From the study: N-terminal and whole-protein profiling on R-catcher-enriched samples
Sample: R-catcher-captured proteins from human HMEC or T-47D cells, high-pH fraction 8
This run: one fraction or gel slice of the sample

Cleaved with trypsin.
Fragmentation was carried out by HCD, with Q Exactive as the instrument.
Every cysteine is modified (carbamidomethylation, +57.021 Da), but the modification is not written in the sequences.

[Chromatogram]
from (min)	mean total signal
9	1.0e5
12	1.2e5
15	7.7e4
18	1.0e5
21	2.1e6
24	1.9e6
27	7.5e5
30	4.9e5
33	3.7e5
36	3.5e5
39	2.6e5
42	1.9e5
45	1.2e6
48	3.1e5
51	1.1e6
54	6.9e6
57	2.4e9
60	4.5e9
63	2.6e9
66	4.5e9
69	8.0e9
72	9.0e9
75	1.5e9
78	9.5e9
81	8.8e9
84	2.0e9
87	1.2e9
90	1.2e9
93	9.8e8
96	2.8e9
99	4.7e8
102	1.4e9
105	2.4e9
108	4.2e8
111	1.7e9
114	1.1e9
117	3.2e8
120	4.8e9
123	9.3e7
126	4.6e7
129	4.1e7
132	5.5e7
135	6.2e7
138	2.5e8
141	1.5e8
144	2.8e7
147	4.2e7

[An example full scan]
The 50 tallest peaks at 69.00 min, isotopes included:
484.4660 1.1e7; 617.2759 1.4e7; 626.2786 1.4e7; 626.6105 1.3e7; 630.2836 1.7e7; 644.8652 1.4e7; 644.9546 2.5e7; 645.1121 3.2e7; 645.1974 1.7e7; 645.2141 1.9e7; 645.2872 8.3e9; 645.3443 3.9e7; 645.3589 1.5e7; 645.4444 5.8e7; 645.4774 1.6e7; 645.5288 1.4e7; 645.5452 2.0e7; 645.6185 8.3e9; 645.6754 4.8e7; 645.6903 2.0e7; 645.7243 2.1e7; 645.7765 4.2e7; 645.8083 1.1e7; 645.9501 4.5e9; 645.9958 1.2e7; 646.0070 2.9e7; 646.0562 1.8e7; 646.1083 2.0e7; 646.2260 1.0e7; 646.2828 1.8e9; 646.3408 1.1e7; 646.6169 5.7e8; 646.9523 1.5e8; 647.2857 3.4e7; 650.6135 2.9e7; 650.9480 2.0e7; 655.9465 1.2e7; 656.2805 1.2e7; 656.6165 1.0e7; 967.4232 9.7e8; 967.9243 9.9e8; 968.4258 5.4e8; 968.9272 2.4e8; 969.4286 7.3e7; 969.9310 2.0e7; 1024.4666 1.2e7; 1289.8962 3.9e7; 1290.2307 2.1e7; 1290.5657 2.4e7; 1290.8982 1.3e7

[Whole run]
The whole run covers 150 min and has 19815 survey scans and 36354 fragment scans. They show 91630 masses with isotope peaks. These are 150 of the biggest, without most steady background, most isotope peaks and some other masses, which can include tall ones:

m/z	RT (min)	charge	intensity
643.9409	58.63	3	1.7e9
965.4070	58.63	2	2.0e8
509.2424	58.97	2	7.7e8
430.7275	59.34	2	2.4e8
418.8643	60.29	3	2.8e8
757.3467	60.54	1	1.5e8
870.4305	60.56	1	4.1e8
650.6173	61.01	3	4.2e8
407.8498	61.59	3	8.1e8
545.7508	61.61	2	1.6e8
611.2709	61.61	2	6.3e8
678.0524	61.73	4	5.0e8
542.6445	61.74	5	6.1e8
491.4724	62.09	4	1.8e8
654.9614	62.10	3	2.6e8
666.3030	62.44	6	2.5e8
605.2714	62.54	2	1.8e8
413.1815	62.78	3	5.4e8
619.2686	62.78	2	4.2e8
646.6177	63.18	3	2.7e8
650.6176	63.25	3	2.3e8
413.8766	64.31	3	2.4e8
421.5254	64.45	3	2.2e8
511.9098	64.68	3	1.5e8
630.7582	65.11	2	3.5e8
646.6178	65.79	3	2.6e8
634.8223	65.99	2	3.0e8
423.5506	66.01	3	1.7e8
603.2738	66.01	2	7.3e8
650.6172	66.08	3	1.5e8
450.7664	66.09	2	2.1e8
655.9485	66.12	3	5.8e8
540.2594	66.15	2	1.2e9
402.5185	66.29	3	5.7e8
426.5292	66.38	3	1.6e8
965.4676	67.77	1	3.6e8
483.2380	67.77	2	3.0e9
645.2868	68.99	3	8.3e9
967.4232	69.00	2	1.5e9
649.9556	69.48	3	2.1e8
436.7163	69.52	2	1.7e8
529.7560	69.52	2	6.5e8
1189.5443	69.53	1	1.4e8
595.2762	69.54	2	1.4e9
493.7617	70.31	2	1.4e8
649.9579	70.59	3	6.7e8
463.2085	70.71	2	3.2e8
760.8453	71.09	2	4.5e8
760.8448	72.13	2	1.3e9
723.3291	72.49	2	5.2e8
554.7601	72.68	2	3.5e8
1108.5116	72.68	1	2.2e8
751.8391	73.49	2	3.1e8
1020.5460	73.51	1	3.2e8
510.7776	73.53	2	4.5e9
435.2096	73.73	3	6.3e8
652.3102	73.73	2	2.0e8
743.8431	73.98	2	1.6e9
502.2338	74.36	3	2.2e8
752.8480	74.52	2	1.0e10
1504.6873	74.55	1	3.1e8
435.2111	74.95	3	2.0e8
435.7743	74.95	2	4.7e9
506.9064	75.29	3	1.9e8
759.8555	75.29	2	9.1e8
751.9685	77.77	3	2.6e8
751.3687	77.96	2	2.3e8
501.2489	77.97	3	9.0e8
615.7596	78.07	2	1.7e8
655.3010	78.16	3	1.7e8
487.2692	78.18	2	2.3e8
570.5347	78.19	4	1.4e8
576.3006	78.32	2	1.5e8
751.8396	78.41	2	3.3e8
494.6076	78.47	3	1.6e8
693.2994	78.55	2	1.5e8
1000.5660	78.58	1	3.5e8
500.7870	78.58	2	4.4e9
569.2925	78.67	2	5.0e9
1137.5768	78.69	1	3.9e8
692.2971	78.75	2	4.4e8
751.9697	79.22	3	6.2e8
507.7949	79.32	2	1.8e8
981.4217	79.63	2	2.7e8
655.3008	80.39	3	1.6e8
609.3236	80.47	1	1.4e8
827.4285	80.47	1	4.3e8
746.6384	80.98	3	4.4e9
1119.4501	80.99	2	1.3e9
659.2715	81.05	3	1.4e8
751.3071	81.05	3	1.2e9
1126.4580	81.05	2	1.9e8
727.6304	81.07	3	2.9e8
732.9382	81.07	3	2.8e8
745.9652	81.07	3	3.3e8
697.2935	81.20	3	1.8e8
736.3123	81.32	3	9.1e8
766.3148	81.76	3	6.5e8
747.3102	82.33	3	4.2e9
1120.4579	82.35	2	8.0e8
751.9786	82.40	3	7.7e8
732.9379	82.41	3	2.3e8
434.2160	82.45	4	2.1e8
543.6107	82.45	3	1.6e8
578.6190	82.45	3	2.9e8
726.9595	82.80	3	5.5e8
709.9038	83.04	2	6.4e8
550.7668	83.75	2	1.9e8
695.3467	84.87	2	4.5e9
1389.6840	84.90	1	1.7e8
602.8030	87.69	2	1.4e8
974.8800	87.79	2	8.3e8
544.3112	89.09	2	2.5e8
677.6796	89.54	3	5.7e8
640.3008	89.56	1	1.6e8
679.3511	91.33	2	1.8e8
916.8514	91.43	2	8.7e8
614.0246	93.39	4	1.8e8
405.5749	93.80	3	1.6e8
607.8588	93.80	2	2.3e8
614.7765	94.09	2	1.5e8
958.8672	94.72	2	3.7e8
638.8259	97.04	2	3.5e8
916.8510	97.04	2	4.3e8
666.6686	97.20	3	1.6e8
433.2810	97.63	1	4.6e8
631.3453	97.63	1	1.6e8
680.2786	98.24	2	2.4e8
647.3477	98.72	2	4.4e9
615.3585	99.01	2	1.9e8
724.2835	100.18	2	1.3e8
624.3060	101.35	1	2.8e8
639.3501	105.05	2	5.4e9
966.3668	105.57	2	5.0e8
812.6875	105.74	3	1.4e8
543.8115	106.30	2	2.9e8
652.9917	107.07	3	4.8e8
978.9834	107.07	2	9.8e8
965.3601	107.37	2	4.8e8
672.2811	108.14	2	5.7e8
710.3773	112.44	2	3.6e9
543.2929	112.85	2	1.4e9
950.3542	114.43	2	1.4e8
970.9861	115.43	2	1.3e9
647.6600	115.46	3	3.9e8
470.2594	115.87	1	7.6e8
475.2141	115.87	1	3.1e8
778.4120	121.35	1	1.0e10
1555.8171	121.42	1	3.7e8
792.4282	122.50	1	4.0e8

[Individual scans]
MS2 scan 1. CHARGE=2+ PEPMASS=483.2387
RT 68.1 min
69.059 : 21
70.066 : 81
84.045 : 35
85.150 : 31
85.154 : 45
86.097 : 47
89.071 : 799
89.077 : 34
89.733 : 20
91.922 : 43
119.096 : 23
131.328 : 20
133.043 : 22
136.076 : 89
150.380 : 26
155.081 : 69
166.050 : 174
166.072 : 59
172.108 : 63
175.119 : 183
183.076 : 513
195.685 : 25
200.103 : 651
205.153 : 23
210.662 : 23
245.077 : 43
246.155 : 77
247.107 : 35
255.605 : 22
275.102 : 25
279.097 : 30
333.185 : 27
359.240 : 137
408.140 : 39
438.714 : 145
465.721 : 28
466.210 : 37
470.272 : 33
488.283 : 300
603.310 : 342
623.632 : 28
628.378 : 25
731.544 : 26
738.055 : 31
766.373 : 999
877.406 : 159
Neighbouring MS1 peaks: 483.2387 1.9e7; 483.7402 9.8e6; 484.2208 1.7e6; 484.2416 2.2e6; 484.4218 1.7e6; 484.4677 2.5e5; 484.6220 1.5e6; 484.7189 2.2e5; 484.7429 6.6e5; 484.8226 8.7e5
Match: AQYDELAR (99%)
Ions assigned:
y6: 766.37
b2: 200.10
b2-NH3: 183.08
y5: 603.31
y4: 488.28
y1: 175.12
y7-NH3: 877.41
y7-H2O^2: 438.71
y3: 359.24
imm(Y): 136.08
y2: 246.16
a2: 172.11
imm(L/I): 86.10
internal-DE: 245.08
internal-YDE: 408.14
imm(E-H2O): 84.05
y4-H2O: 470.27
internal-YD: 279.10

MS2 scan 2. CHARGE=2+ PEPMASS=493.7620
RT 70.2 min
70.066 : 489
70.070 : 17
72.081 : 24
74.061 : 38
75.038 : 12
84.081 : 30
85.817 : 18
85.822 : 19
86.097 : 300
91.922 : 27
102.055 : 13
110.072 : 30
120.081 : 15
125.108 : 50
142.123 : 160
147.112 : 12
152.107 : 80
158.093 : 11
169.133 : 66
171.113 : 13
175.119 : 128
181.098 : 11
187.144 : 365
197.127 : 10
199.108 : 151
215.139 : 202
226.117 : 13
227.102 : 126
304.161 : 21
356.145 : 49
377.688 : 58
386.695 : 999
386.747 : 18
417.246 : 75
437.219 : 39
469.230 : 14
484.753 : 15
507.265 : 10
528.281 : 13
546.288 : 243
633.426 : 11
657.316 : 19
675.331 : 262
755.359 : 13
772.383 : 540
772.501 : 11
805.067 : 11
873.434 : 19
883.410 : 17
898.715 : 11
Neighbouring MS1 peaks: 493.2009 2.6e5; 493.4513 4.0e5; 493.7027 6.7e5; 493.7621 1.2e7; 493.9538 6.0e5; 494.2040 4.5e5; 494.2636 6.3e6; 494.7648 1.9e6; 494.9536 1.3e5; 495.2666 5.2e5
Match: LTPEEIER (98%)
Ions assigned:
y6^2: 386.70
y6: 772.38
imm(P): 70.07
a2: 187.14
imm(L/I): 86.10
y5: 675.33
y4: 546.29
b2: 215.14
internal-TP: 199.11
y1: 175.12
internal-PE: 227.10
y3: 417.25
y6-H2O^2: 377.69
internal-PEE: 356.15
y7^2: 437.22
imm(T): 74.06
y2: 304.16
y5-H2O: 657.32
y7: 873.43
precursor-H2O^2: 484.75
internal-PEEI: 469.23
y4-H2O: 528.28
imm(E): 102.06
y6-NH3: 755.36
internal-TP-CO: 171.11
internal-TP-H2O: 181.10
y1-NH3: 158.09
b2-H2O: 197.13

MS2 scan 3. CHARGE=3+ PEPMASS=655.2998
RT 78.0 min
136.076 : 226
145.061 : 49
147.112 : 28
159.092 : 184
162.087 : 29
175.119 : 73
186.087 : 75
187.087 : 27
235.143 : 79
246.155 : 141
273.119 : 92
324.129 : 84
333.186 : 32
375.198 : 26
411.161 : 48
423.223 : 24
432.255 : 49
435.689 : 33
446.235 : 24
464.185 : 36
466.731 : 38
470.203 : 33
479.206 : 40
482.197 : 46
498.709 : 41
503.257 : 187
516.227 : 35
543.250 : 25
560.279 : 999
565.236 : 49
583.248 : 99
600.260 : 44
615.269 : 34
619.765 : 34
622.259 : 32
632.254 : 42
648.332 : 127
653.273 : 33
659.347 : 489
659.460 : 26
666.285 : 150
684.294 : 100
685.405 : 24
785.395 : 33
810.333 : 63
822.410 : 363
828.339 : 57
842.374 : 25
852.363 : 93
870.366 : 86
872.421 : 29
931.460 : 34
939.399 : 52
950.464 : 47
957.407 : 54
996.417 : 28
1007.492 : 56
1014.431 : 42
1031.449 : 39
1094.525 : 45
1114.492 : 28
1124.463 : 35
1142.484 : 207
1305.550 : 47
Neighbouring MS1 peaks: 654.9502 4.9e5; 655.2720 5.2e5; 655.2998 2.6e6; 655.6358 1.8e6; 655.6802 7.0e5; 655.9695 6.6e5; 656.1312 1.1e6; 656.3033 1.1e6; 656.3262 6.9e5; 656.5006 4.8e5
Match: N(deam)AHSATTWSGQYVGGAEAR (98%)
Ions assigned:
y6: 560.28
y7: 659.35
y8: 822.41
imm(Y): 136.08
b11: 1142.48
y5: 503.26
imm(W): 159.09
b7-H2O: 666.29
y2: 246.16
b7: 684.29
b6: 583.25
b8-H2O: 852.36
internal-SGQ: 273.12
b8: 870.37
b3: 324.13
internal-GQ: 186.09
y1: 175.12
y10: 1007.49
b9: 957.41
b9-H2O: 939.40
internal-SG: 145.06
b6-H2O: 565.24
b4: 411.16
y9: 950.46
b12: 1305.55
b5: 482.20
y11: 1094.53
b10: 1014.43
b10-H2O^2: 498.71
b9^2: 479.21
y9-H2O^2: 466.73
b5-H2O: 464.19
b11-H2O: 1124.46
b8^2: 435.69
b9-H2O^2: 470.20
b12^2: 653.27
b10-H2O: 996.42
a11: 1114.49
y3: 375.20
a8: 842.37
y6-NH3: 543.25
y4: 446.24

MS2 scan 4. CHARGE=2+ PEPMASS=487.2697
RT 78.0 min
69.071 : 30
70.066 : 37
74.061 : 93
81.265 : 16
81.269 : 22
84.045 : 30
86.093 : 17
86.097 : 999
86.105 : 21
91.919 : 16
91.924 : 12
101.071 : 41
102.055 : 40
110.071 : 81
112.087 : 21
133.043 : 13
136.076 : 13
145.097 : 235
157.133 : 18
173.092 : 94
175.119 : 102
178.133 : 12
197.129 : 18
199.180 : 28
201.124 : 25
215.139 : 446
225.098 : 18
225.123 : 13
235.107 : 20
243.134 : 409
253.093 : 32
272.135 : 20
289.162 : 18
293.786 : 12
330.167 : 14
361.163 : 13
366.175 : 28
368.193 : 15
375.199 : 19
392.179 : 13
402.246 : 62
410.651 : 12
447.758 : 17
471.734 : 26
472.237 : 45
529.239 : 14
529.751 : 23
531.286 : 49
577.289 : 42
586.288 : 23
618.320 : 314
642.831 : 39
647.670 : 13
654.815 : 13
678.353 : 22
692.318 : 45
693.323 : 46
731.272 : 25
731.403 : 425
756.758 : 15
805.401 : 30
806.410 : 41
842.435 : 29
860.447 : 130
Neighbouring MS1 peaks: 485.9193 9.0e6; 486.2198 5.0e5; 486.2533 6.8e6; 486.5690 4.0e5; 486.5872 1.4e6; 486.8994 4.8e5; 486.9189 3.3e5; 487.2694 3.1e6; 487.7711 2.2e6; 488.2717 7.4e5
Match: IEISELNR (99%)
Ions assigned:
imm(L/I): 86.10
a2: 215.14
y6: 731.40
b2: 243.13
y5: 618.32
y7: 860.45
y1: 175.12
y3: 402.25
y4: 531.29
imm(E): 102.06
imm(E-H2O): 84.05
y7-H2O: 842.44
internal-IS: 201.12
imm(R-NH3): 112.09
y2-NH3: 272.14
y2: 289.16
internal-EIS: 330.17
b2-H2O: 225.12

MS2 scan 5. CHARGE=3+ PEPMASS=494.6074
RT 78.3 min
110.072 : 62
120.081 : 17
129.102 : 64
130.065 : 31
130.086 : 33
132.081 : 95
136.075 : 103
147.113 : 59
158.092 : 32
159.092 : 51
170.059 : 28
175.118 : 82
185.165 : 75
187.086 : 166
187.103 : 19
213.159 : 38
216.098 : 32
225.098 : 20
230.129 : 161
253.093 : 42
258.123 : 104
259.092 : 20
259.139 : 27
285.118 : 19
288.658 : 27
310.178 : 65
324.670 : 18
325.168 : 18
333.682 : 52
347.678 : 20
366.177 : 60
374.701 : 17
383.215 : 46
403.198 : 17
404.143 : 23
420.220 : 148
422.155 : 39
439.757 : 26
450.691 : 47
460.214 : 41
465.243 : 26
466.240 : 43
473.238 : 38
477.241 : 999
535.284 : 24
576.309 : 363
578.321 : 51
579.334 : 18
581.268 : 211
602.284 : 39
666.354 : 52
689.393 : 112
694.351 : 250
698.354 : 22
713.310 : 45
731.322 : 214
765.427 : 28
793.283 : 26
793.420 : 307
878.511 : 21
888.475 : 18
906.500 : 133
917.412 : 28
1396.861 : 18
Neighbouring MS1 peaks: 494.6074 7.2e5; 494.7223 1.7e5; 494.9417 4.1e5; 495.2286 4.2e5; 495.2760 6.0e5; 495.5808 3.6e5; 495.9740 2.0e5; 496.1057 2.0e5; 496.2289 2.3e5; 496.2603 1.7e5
Match: SQIHDIVLVGGSTR (99%)
Ions assigned:
y5: 477.24
y6: 576.31
b7: 793.42
b6: 694.35
b5: 581.27
y4: 420.22
b8: 906.50
y7: 689.39
y1: 175.12
internal-IV-CO: 185.17
imm(H): 110.07
internal-IHD: 366.18
a6: 666.35
b4: 466.24
internal-HD: 253.09
y5-NH3: 460.21
internal-IV: 213.16
b2: 216.10
y1-NH3: 158.09
a7: 765.43
y2-NH3: 259.14
y6^2: 288.66
internal-HDIV: 465.24
a8: 878.51
b6^2: 347.68
internal-HD-CO: 225.10

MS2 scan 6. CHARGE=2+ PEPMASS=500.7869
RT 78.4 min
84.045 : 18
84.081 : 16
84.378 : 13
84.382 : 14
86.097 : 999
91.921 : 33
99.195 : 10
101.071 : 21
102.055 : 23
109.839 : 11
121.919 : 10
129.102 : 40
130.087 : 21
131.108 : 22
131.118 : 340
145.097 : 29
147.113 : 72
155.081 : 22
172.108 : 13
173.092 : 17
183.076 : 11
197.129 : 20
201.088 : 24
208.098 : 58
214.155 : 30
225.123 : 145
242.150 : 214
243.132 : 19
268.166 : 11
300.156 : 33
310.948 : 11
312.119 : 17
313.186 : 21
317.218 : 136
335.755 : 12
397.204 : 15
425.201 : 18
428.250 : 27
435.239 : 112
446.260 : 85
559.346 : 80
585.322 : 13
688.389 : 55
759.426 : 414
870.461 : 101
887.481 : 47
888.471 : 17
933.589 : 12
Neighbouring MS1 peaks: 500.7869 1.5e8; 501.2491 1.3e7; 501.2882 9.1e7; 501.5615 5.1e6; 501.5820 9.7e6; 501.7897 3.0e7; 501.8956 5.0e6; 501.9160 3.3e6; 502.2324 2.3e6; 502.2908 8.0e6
Match: LQAEIEGLK (99%)
Ions assigned:
imm(L/I): 86.10
y7: 759.43
b2: 242.15
b2-NH3: 225.12
y3: 317.22
y8-H2O^2: 435.24
y8-NH3: 870.46
y4: 446.26
y5: 559.35
y1: 147.11
y6: 688.39
y8: 887.48
y1-H2O: 129.10
internal-IEG: 300.16
a2: 214.16
y4-H2O: 428.25
internal-AE: 201.09
imm(E): 102.06
b3: 313.19
y1-NH3: 130.09
imm(Q): 101.07
internal-EI: 243.13
imm(E-H2O): 84.05
b4-NH3: 425.20
internal-AE-CO: 173.09
imm(K-NH3): 84.08
internal-AE-H2O: 183.08

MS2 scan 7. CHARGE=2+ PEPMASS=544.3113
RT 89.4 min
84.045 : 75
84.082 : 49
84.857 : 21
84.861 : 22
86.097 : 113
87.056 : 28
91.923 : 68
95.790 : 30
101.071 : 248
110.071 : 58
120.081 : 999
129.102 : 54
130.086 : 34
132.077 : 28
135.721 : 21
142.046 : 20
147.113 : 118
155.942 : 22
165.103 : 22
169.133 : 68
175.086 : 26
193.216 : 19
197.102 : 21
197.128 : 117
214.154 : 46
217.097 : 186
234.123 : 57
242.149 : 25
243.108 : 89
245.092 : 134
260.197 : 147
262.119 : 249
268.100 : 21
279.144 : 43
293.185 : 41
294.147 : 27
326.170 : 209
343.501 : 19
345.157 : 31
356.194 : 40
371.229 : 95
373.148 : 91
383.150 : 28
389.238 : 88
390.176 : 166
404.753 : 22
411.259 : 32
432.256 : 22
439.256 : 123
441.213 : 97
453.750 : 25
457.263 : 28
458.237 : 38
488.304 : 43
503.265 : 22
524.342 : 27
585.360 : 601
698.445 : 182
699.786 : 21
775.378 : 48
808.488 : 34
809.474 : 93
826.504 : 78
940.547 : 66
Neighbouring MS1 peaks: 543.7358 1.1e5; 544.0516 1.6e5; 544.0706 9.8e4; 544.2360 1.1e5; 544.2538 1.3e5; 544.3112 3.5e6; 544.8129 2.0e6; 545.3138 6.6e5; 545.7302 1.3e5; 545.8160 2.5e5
Match: FNQLPVELK (99%)
Ions assigned:
imm(F): 120.08
y5: 585.36
b2: 262.12
imm(Q): 101.07
internal-PVE: 326.17
y6: 698.45
b3: 390.18
y2: 260.20
b2-NH3: 245.09
internal-LPVE: 439.26
y1: 147.11
internal-PV: 197.13
imm(L/I): 86.10
y3-H2O: 371.23
y7-NH3: 809.47
b3-NH3: 373.15
internal-NQ: 243.11
y3: 389.24
y7: 826.50
imm(E-H2O): 84.05
internal-PV-CO: 169.13
y8: 940.55
a2: 234.12
y1-H2O: 129.10
imm(K-NH3): 84.08
internal-QL-CO: 214.15
y4: 488.30
y5^2: 293.19
internal-NQL: 356.19
y1-NH3: 130.09
y7-H2O: 808.49
imm(N): 87.06
internal-QL: 242.15
y7-H2O^2: 404.75
b4: 503.27

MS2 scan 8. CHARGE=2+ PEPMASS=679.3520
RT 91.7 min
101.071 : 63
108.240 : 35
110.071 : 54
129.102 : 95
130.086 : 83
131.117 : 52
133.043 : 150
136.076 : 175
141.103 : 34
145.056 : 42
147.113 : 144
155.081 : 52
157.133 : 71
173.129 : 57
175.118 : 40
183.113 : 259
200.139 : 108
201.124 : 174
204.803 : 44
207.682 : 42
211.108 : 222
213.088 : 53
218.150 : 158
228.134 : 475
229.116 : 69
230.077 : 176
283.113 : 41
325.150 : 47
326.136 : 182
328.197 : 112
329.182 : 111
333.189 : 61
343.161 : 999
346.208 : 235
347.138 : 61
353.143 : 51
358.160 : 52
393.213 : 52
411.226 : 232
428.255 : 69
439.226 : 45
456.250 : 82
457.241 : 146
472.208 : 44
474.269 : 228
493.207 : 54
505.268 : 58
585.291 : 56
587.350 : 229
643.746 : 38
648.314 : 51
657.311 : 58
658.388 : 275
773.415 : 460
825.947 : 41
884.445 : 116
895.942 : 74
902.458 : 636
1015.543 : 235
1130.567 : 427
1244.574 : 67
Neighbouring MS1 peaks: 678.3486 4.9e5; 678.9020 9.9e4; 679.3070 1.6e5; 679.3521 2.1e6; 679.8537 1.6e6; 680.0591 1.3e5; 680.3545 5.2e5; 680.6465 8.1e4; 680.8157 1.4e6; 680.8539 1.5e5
Match: LNDLEDALQQAK (99%)
Ions assigned:
b3: 343.16
y8: 902.46
b2: 228.13
y7: 773.42
y10: 1130.57
y6: 658.39
y9: 1015.54
y3: 346.21
y5: 587.35
y4: 474.27
b2-NH3: 211.11
b3-NH3: 326.14
internal-ND: 230.08
y2-NH3: 201.12
y2: 218.15
y4-NH3: 457.24
y1: 147.11
y3-H2O: 328.20
y3-NH3: 329.18
a2: 200.14
y1-H2O: 129.10
y1-NH3: 130.09
b4: 456.25
internal-DL: 229.12
imm(Q): 101.07
b5: 585.29
internal-DLE: 358.16
b3-H2O: 325.15

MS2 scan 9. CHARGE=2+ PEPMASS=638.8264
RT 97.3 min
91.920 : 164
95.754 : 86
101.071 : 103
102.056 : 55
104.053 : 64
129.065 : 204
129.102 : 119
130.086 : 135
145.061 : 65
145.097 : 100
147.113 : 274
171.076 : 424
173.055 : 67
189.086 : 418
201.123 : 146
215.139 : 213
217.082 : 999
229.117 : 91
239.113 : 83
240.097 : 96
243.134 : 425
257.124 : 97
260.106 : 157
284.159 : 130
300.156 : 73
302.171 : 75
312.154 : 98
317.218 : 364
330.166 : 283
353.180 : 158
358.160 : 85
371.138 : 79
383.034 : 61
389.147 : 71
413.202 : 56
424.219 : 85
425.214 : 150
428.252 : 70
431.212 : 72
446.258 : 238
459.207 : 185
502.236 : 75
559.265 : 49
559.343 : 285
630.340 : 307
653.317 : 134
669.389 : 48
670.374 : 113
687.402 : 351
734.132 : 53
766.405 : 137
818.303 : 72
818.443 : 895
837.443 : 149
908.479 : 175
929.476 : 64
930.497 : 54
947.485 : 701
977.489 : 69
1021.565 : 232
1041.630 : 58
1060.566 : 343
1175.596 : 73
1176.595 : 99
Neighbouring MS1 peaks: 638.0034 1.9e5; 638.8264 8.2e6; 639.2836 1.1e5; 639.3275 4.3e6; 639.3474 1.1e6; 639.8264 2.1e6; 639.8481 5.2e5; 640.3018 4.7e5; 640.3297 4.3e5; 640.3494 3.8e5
Match: TDLEMQIEGLK (99%)
Ions assigned:
b2: 217.08
y7: 818.44
y8: 947.49
internal-LE: 243.13
a2: 189.09
y3: 317.22
y6: 687.40
y9: 1060.57
y5: 559.34
b3: 330.17
y1: 147.11
y4: 446.26
internal-LE-CO: 215.14
b4: 459.21
internal-MQ: 260.11
internal-DL-CO: 201.12
y1-NH3: 130.09
y1-H2O: 129.10
y6-NH3: 670.37
imm(Q): 101.07
y10 isotope: 1176.60
b3-H2O: 312.15
internal-DL: 229.12
internal-DLE: 358.16
internal-EMQ-H2O: 371.14
a3: 302.17
internal-LEMQ: 502.24
y10: 1175.60
internal-IEG: 300.16
a4: 431.21
internal-EMQ: 389.15
y4-H2O: 428.25
y8-H2O: 929.48
imm(M): 104.05
imm(E): 102.06
y6-H2O: 669.39

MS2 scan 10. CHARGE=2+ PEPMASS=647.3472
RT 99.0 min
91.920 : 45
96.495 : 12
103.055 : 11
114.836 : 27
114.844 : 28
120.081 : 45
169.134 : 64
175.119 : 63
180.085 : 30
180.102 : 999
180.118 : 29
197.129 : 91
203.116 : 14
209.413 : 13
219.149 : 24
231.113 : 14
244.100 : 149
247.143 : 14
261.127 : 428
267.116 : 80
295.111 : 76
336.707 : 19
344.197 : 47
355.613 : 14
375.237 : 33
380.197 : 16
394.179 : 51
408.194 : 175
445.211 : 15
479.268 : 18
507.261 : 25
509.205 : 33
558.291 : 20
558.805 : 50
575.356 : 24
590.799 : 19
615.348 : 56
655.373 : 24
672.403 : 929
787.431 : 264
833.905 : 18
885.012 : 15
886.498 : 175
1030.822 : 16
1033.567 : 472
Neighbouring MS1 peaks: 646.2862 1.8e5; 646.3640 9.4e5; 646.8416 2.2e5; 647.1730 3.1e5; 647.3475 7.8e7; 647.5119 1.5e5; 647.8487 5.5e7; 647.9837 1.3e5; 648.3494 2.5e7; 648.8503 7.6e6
Match: IM(ox)FVDPSLTVR (99%)
Ions assigned:
y6: 672.40
y9: 1033.57
b2: 261.13
y7: 787.43
b3: 408.19
y8: 886.50
b2-CH4SO: 197.13
internal-M(ox)F-CO: 267.12
internal-M(ox)F: 295.11
y1: 175.12
precursor-CH4SO^2: 615.35
internal-M(ox)FV: 394.18
y10-CH4SO^2: 558.81
b3-CH4SO: 344.20
imm(F): 120.08
internal-M(ox)FVD: 509.21
y3: 375.24
b4: 507.26
internal-FV-CO: 219.15
y5: 575.36
y6-NH3: 655.37
b5-CH4SO: 558.29
y6^2: 336.71
y10^2: 590.80
a4: 479.27
a3: 380.20
internal-FV: 247.14

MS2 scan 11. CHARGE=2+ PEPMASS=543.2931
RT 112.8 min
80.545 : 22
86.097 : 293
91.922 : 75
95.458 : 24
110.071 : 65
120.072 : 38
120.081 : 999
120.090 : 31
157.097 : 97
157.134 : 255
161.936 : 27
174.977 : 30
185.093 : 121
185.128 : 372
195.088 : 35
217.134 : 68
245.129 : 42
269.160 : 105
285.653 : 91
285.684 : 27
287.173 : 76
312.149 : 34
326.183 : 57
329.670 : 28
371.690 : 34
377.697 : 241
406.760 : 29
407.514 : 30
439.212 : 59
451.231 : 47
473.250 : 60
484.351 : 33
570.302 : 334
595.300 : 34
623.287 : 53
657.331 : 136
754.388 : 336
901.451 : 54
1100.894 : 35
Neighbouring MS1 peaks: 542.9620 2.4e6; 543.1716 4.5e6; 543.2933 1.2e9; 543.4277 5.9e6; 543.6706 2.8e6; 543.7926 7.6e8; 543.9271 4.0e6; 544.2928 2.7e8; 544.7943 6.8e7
Match: LAFPSPFGHL (99%)
Ions assigned:
imm(F): 120.08
b2: 185.13
y7: 754.39
y5: 570.30
imm(L/I): 86.10
a2: 157.13
y7^2: 377.70
y6: 657.33
internal-PS: 185.09
y2: 269.16
internal-PS-CO: 157.10
y5^2: 285.65
internal-FP-CO: 217.13
imm(H): 110.07
y4: 473.25
y3: 326.18
y8: 901.45
internal-PSPFGH: 623.29
y8^2: 451.23
internal-FP: 245.13
internal-GH: 195.09

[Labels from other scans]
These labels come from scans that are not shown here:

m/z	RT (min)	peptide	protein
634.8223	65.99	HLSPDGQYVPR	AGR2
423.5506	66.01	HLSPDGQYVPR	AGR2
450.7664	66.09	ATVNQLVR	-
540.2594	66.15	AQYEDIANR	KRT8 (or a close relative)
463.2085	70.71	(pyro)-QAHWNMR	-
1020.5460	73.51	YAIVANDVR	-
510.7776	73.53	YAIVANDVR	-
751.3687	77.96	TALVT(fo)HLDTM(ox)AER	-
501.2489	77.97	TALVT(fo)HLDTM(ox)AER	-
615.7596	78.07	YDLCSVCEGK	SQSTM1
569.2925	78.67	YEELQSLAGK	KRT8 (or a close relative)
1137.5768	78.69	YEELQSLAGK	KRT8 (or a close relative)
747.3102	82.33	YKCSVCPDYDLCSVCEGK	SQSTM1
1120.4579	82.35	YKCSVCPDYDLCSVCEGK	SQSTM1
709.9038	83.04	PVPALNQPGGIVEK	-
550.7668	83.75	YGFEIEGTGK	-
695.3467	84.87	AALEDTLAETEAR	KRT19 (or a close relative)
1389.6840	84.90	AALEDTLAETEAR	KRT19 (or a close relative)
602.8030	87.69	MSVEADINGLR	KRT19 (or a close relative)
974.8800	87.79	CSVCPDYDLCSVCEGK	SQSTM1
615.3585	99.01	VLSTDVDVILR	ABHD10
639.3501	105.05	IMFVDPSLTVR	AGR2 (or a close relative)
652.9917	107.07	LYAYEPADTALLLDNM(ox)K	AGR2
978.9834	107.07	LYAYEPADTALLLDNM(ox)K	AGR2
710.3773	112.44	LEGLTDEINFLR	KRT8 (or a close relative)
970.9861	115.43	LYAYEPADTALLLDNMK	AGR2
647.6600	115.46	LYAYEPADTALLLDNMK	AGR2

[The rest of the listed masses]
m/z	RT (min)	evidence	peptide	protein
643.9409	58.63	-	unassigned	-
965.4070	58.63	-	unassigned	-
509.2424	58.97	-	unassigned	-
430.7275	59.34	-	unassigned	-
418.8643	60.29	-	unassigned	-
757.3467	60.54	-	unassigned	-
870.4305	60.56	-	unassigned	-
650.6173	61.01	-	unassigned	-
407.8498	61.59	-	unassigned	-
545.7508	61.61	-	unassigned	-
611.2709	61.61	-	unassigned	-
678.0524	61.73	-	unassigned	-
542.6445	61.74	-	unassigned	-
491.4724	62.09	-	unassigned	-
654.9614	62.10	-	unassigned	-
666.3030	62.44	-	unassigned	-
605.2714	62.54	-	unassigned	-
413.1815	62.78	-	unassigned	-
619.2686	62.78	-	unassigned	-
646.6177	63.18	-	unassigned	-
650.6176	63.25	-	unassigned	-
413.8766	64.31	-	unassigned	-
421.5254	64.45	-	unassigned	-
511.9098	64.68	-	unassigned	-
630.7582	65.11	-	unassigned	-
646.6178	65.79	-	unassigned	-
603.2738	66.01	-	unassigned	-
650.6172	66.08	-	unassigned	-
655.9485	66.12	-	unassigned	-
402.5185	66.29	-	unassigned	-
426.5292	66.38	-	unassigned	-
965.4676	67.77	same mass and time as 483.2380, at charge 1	AQYDELAR	KRT18 (or a close relative)
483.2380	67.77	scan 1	AQYDELAR	KRT18 (or a close relative)
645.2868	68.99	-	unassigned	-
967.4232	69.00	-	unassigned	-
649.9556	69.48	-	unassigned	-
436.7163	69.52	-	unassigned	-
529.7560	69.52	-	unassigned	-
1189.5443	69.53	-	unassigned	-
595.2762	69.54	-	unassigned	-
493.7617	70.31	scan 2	LTPEEIER	HSPA5 (or a close relative)
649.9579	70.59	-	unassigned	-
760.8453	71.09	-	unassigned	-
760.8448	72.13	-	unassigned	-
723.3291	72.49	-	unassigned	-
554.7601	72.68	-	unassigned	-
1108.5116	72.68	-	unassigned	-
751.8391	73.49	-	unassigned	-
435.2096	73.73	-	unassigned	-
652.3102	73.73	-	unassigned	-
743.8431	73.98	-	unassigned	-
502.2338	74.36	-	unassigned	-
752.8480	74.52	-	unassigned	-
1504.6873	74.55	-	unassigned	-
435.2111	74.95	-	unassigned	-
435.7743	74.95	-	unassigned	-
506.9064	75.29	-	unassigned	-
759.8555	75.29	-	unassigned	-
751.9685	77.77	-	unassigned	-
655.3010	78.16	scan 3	N(deam)AHSATTWSGQYVGGAEAR	Streptavidin (P22629) of Streptomyces avidinii, a contaminant
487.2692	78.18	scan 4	IEISELNR	KRT2 (or a close relative), a contaminant
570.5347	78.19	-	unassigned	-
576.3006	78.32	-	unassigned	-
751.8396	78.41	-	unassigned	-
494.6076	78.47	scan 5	SQIHDIVLVGGSTR	HSPA8
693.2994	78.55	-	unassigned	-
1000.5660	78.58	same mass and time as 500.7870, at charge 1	LQAEIEGLK	KRT8 (or a close relative)
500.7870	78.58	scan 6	LQAEIEGLK	KRT8 (or a close relative)
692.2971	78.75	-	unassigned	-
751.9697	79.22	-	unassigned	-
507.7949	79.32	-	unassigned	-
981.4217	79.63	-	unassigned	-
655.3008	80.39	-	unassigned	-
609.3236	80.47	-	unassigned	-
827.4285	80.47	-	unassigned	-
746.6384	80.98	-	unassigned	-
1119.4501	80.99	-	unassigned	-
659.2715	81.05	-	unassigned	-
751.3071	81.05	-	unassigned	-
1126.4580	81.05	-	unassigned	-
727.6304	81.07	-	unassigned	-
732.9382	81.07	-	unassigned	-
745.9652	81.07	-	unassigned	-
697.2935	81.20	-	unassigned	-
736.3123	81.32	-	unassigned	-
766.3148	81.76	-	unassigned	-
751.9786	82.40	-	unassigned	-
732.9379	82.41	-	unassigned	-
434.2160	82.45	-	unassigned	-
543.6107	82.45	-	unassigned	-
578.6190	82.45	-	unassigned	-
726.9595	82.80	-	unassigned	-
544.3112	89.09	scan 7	FNQLPVELK	ABHD10
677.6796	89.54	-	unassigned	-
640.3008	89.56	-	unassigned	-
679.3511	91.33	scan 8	LNDLEDALQQAK	KRT1 (or a close relative), a contaminant
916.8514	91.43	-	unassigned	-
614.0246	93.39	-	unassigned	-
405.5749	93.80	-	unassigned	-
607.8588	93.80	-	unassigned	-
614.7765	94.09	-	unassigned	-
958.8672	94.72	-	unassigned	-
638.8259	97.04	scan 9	TDLEMQIEGLK	KRT19 (or a close relative)
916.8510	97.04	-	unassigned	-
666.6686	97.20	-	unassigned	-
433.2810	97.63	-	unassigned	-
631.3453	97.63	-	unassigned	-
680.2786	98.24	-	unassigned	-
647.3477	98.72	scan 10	IM(ox)FVDPSLTVR	AGR2 (or a close relative)
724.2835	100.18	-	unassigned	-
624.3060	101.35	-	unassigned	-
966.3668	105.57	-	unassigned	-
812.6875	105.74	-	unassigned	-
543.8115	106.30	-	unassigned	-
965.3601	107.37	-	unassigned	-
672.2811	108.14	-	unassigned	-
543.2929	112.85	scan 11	LAFPSPFGHL	SQSTM1
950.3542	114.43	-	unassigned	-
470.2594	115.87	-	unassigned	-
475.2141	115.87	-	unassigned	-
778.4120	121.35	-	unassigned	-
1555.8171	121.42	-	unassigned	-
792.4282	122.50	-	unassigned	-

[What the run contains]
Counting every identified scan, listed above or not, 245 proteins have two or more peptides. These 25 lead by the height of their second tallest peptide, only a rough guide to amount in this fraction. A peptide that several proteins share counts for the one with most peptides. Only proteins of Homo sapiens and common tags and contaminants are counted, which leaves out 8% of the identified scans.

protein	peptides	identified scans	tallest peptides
Keratin, type II cytoskeletal 8 (KRT8, P05787)	40	153	5.0e9 4.4e9 3.6e9
Sequestosome-1 (SQSTM1, Q13501)	21	143	4.2e9 1.4e9 8.3e8
Anterior gradient protein 2 homolog (AGR2, O95994)	12	173	5.4e9 1.3e9 3.0e8
Keratin, type I cytoskeletal 19 (KRT19, P08727)	26	70	4.5e9 3.5e8 1.4e8
Palmitoyl-protein thioesterase ABHD10, mitochondrial (ABHD10, Q9NUJ1)	6	11	2.5e8 1.9e8 6.9e6
Keratin, type II cytoskeletal 1 (KRT1, P04264), a common contaminant	10	21	1.8e8 1.4e8 6.6e7
Keratin, type I cytoskeletal 18 (KRT18, P05783)	16	29	3.0e9 8.8e7 1.7e7
Heat shock cognate 71 kDa protein (HSPA8, P11142)	7	17	1.6e8 7.1e7 7.1e7
Peroxiredoxin-4 (PRDX4, Q13162)	4	12	3.5e8 7.1e7 1.8e6
Endoplasmic reticulum chaperone BiP (HSPA5, P11021)	5	10	1.4e8 6.7e7 2.1e6
Glutamate dehydrogenase 1, mitochondrial (GLUD1, P00367)	5	11	1.3e8 5.5e7 1.2e6
Keratin, type II cytoskeletal 2 epidermal (KRT2, P35908), a common contaminant	6	7	2.3e8 5.5e7 2.8e7
Transgelin-2 (TAGLN2, P37802)	4	6	4.3e7 3.3e7 4.9e6
Tubulin alpha-1A chain (TUBA1A, Q71U36) (or a close relative)	6	8	6.4e7 3.2e7 2.9e6
Keratin, type I cytoskeletal 10 (KRT10, P13645), a common contaminant	5	6	4.1e7 3.2e7 4.6e6
Protein NipSnap homolog 1 (NIPSNAP1, Q9BPW8)	3	4	4.8e7 3.1e7 1.1e6
Streptavidin (P22629, Streptomyces avidinii), a common contaminant	6	11	1.7e8 3.0e7 2.0e7
Polymerase delta-interacting protein 2 (POLDIP2, Q9Y2S7)	4	8	5.8e7 2.8e7 2.0e7
Stress-70 protein, mitochondrial (HSPA9, P38646)	7	19	3.2e7 2.6e7 2.0e7
Peptidyl-prolyl cis-trans isomerase FKBP10 (FKBP10, Q96AY3)	6	18	2.9e7 2.5e7 1.1e7
Trypsin (P00761, Sus scrofa), a common contaminant	3	8	4.9e7 2.3e7 6.4e6
Acetyl-CoA carboxylase 1 (ACACA, Q13085)	12	23	3.9e7 1.7e7 1.4e7
Short/branched chain specific acyl-CoA dehydrogenase, mitochondrial (ACADSB, P45954)	3	4	3.1e7 1.7e7 1.6e6
Lon protease homolog, mitochondrial (LONP1, P36776)	6	11	2.2e7 1.6e7 5.2e6
Pyruvate carboxylase, mitochondrial (PC, P11498)	5	6	2.5e7 1.4e7 2.9e6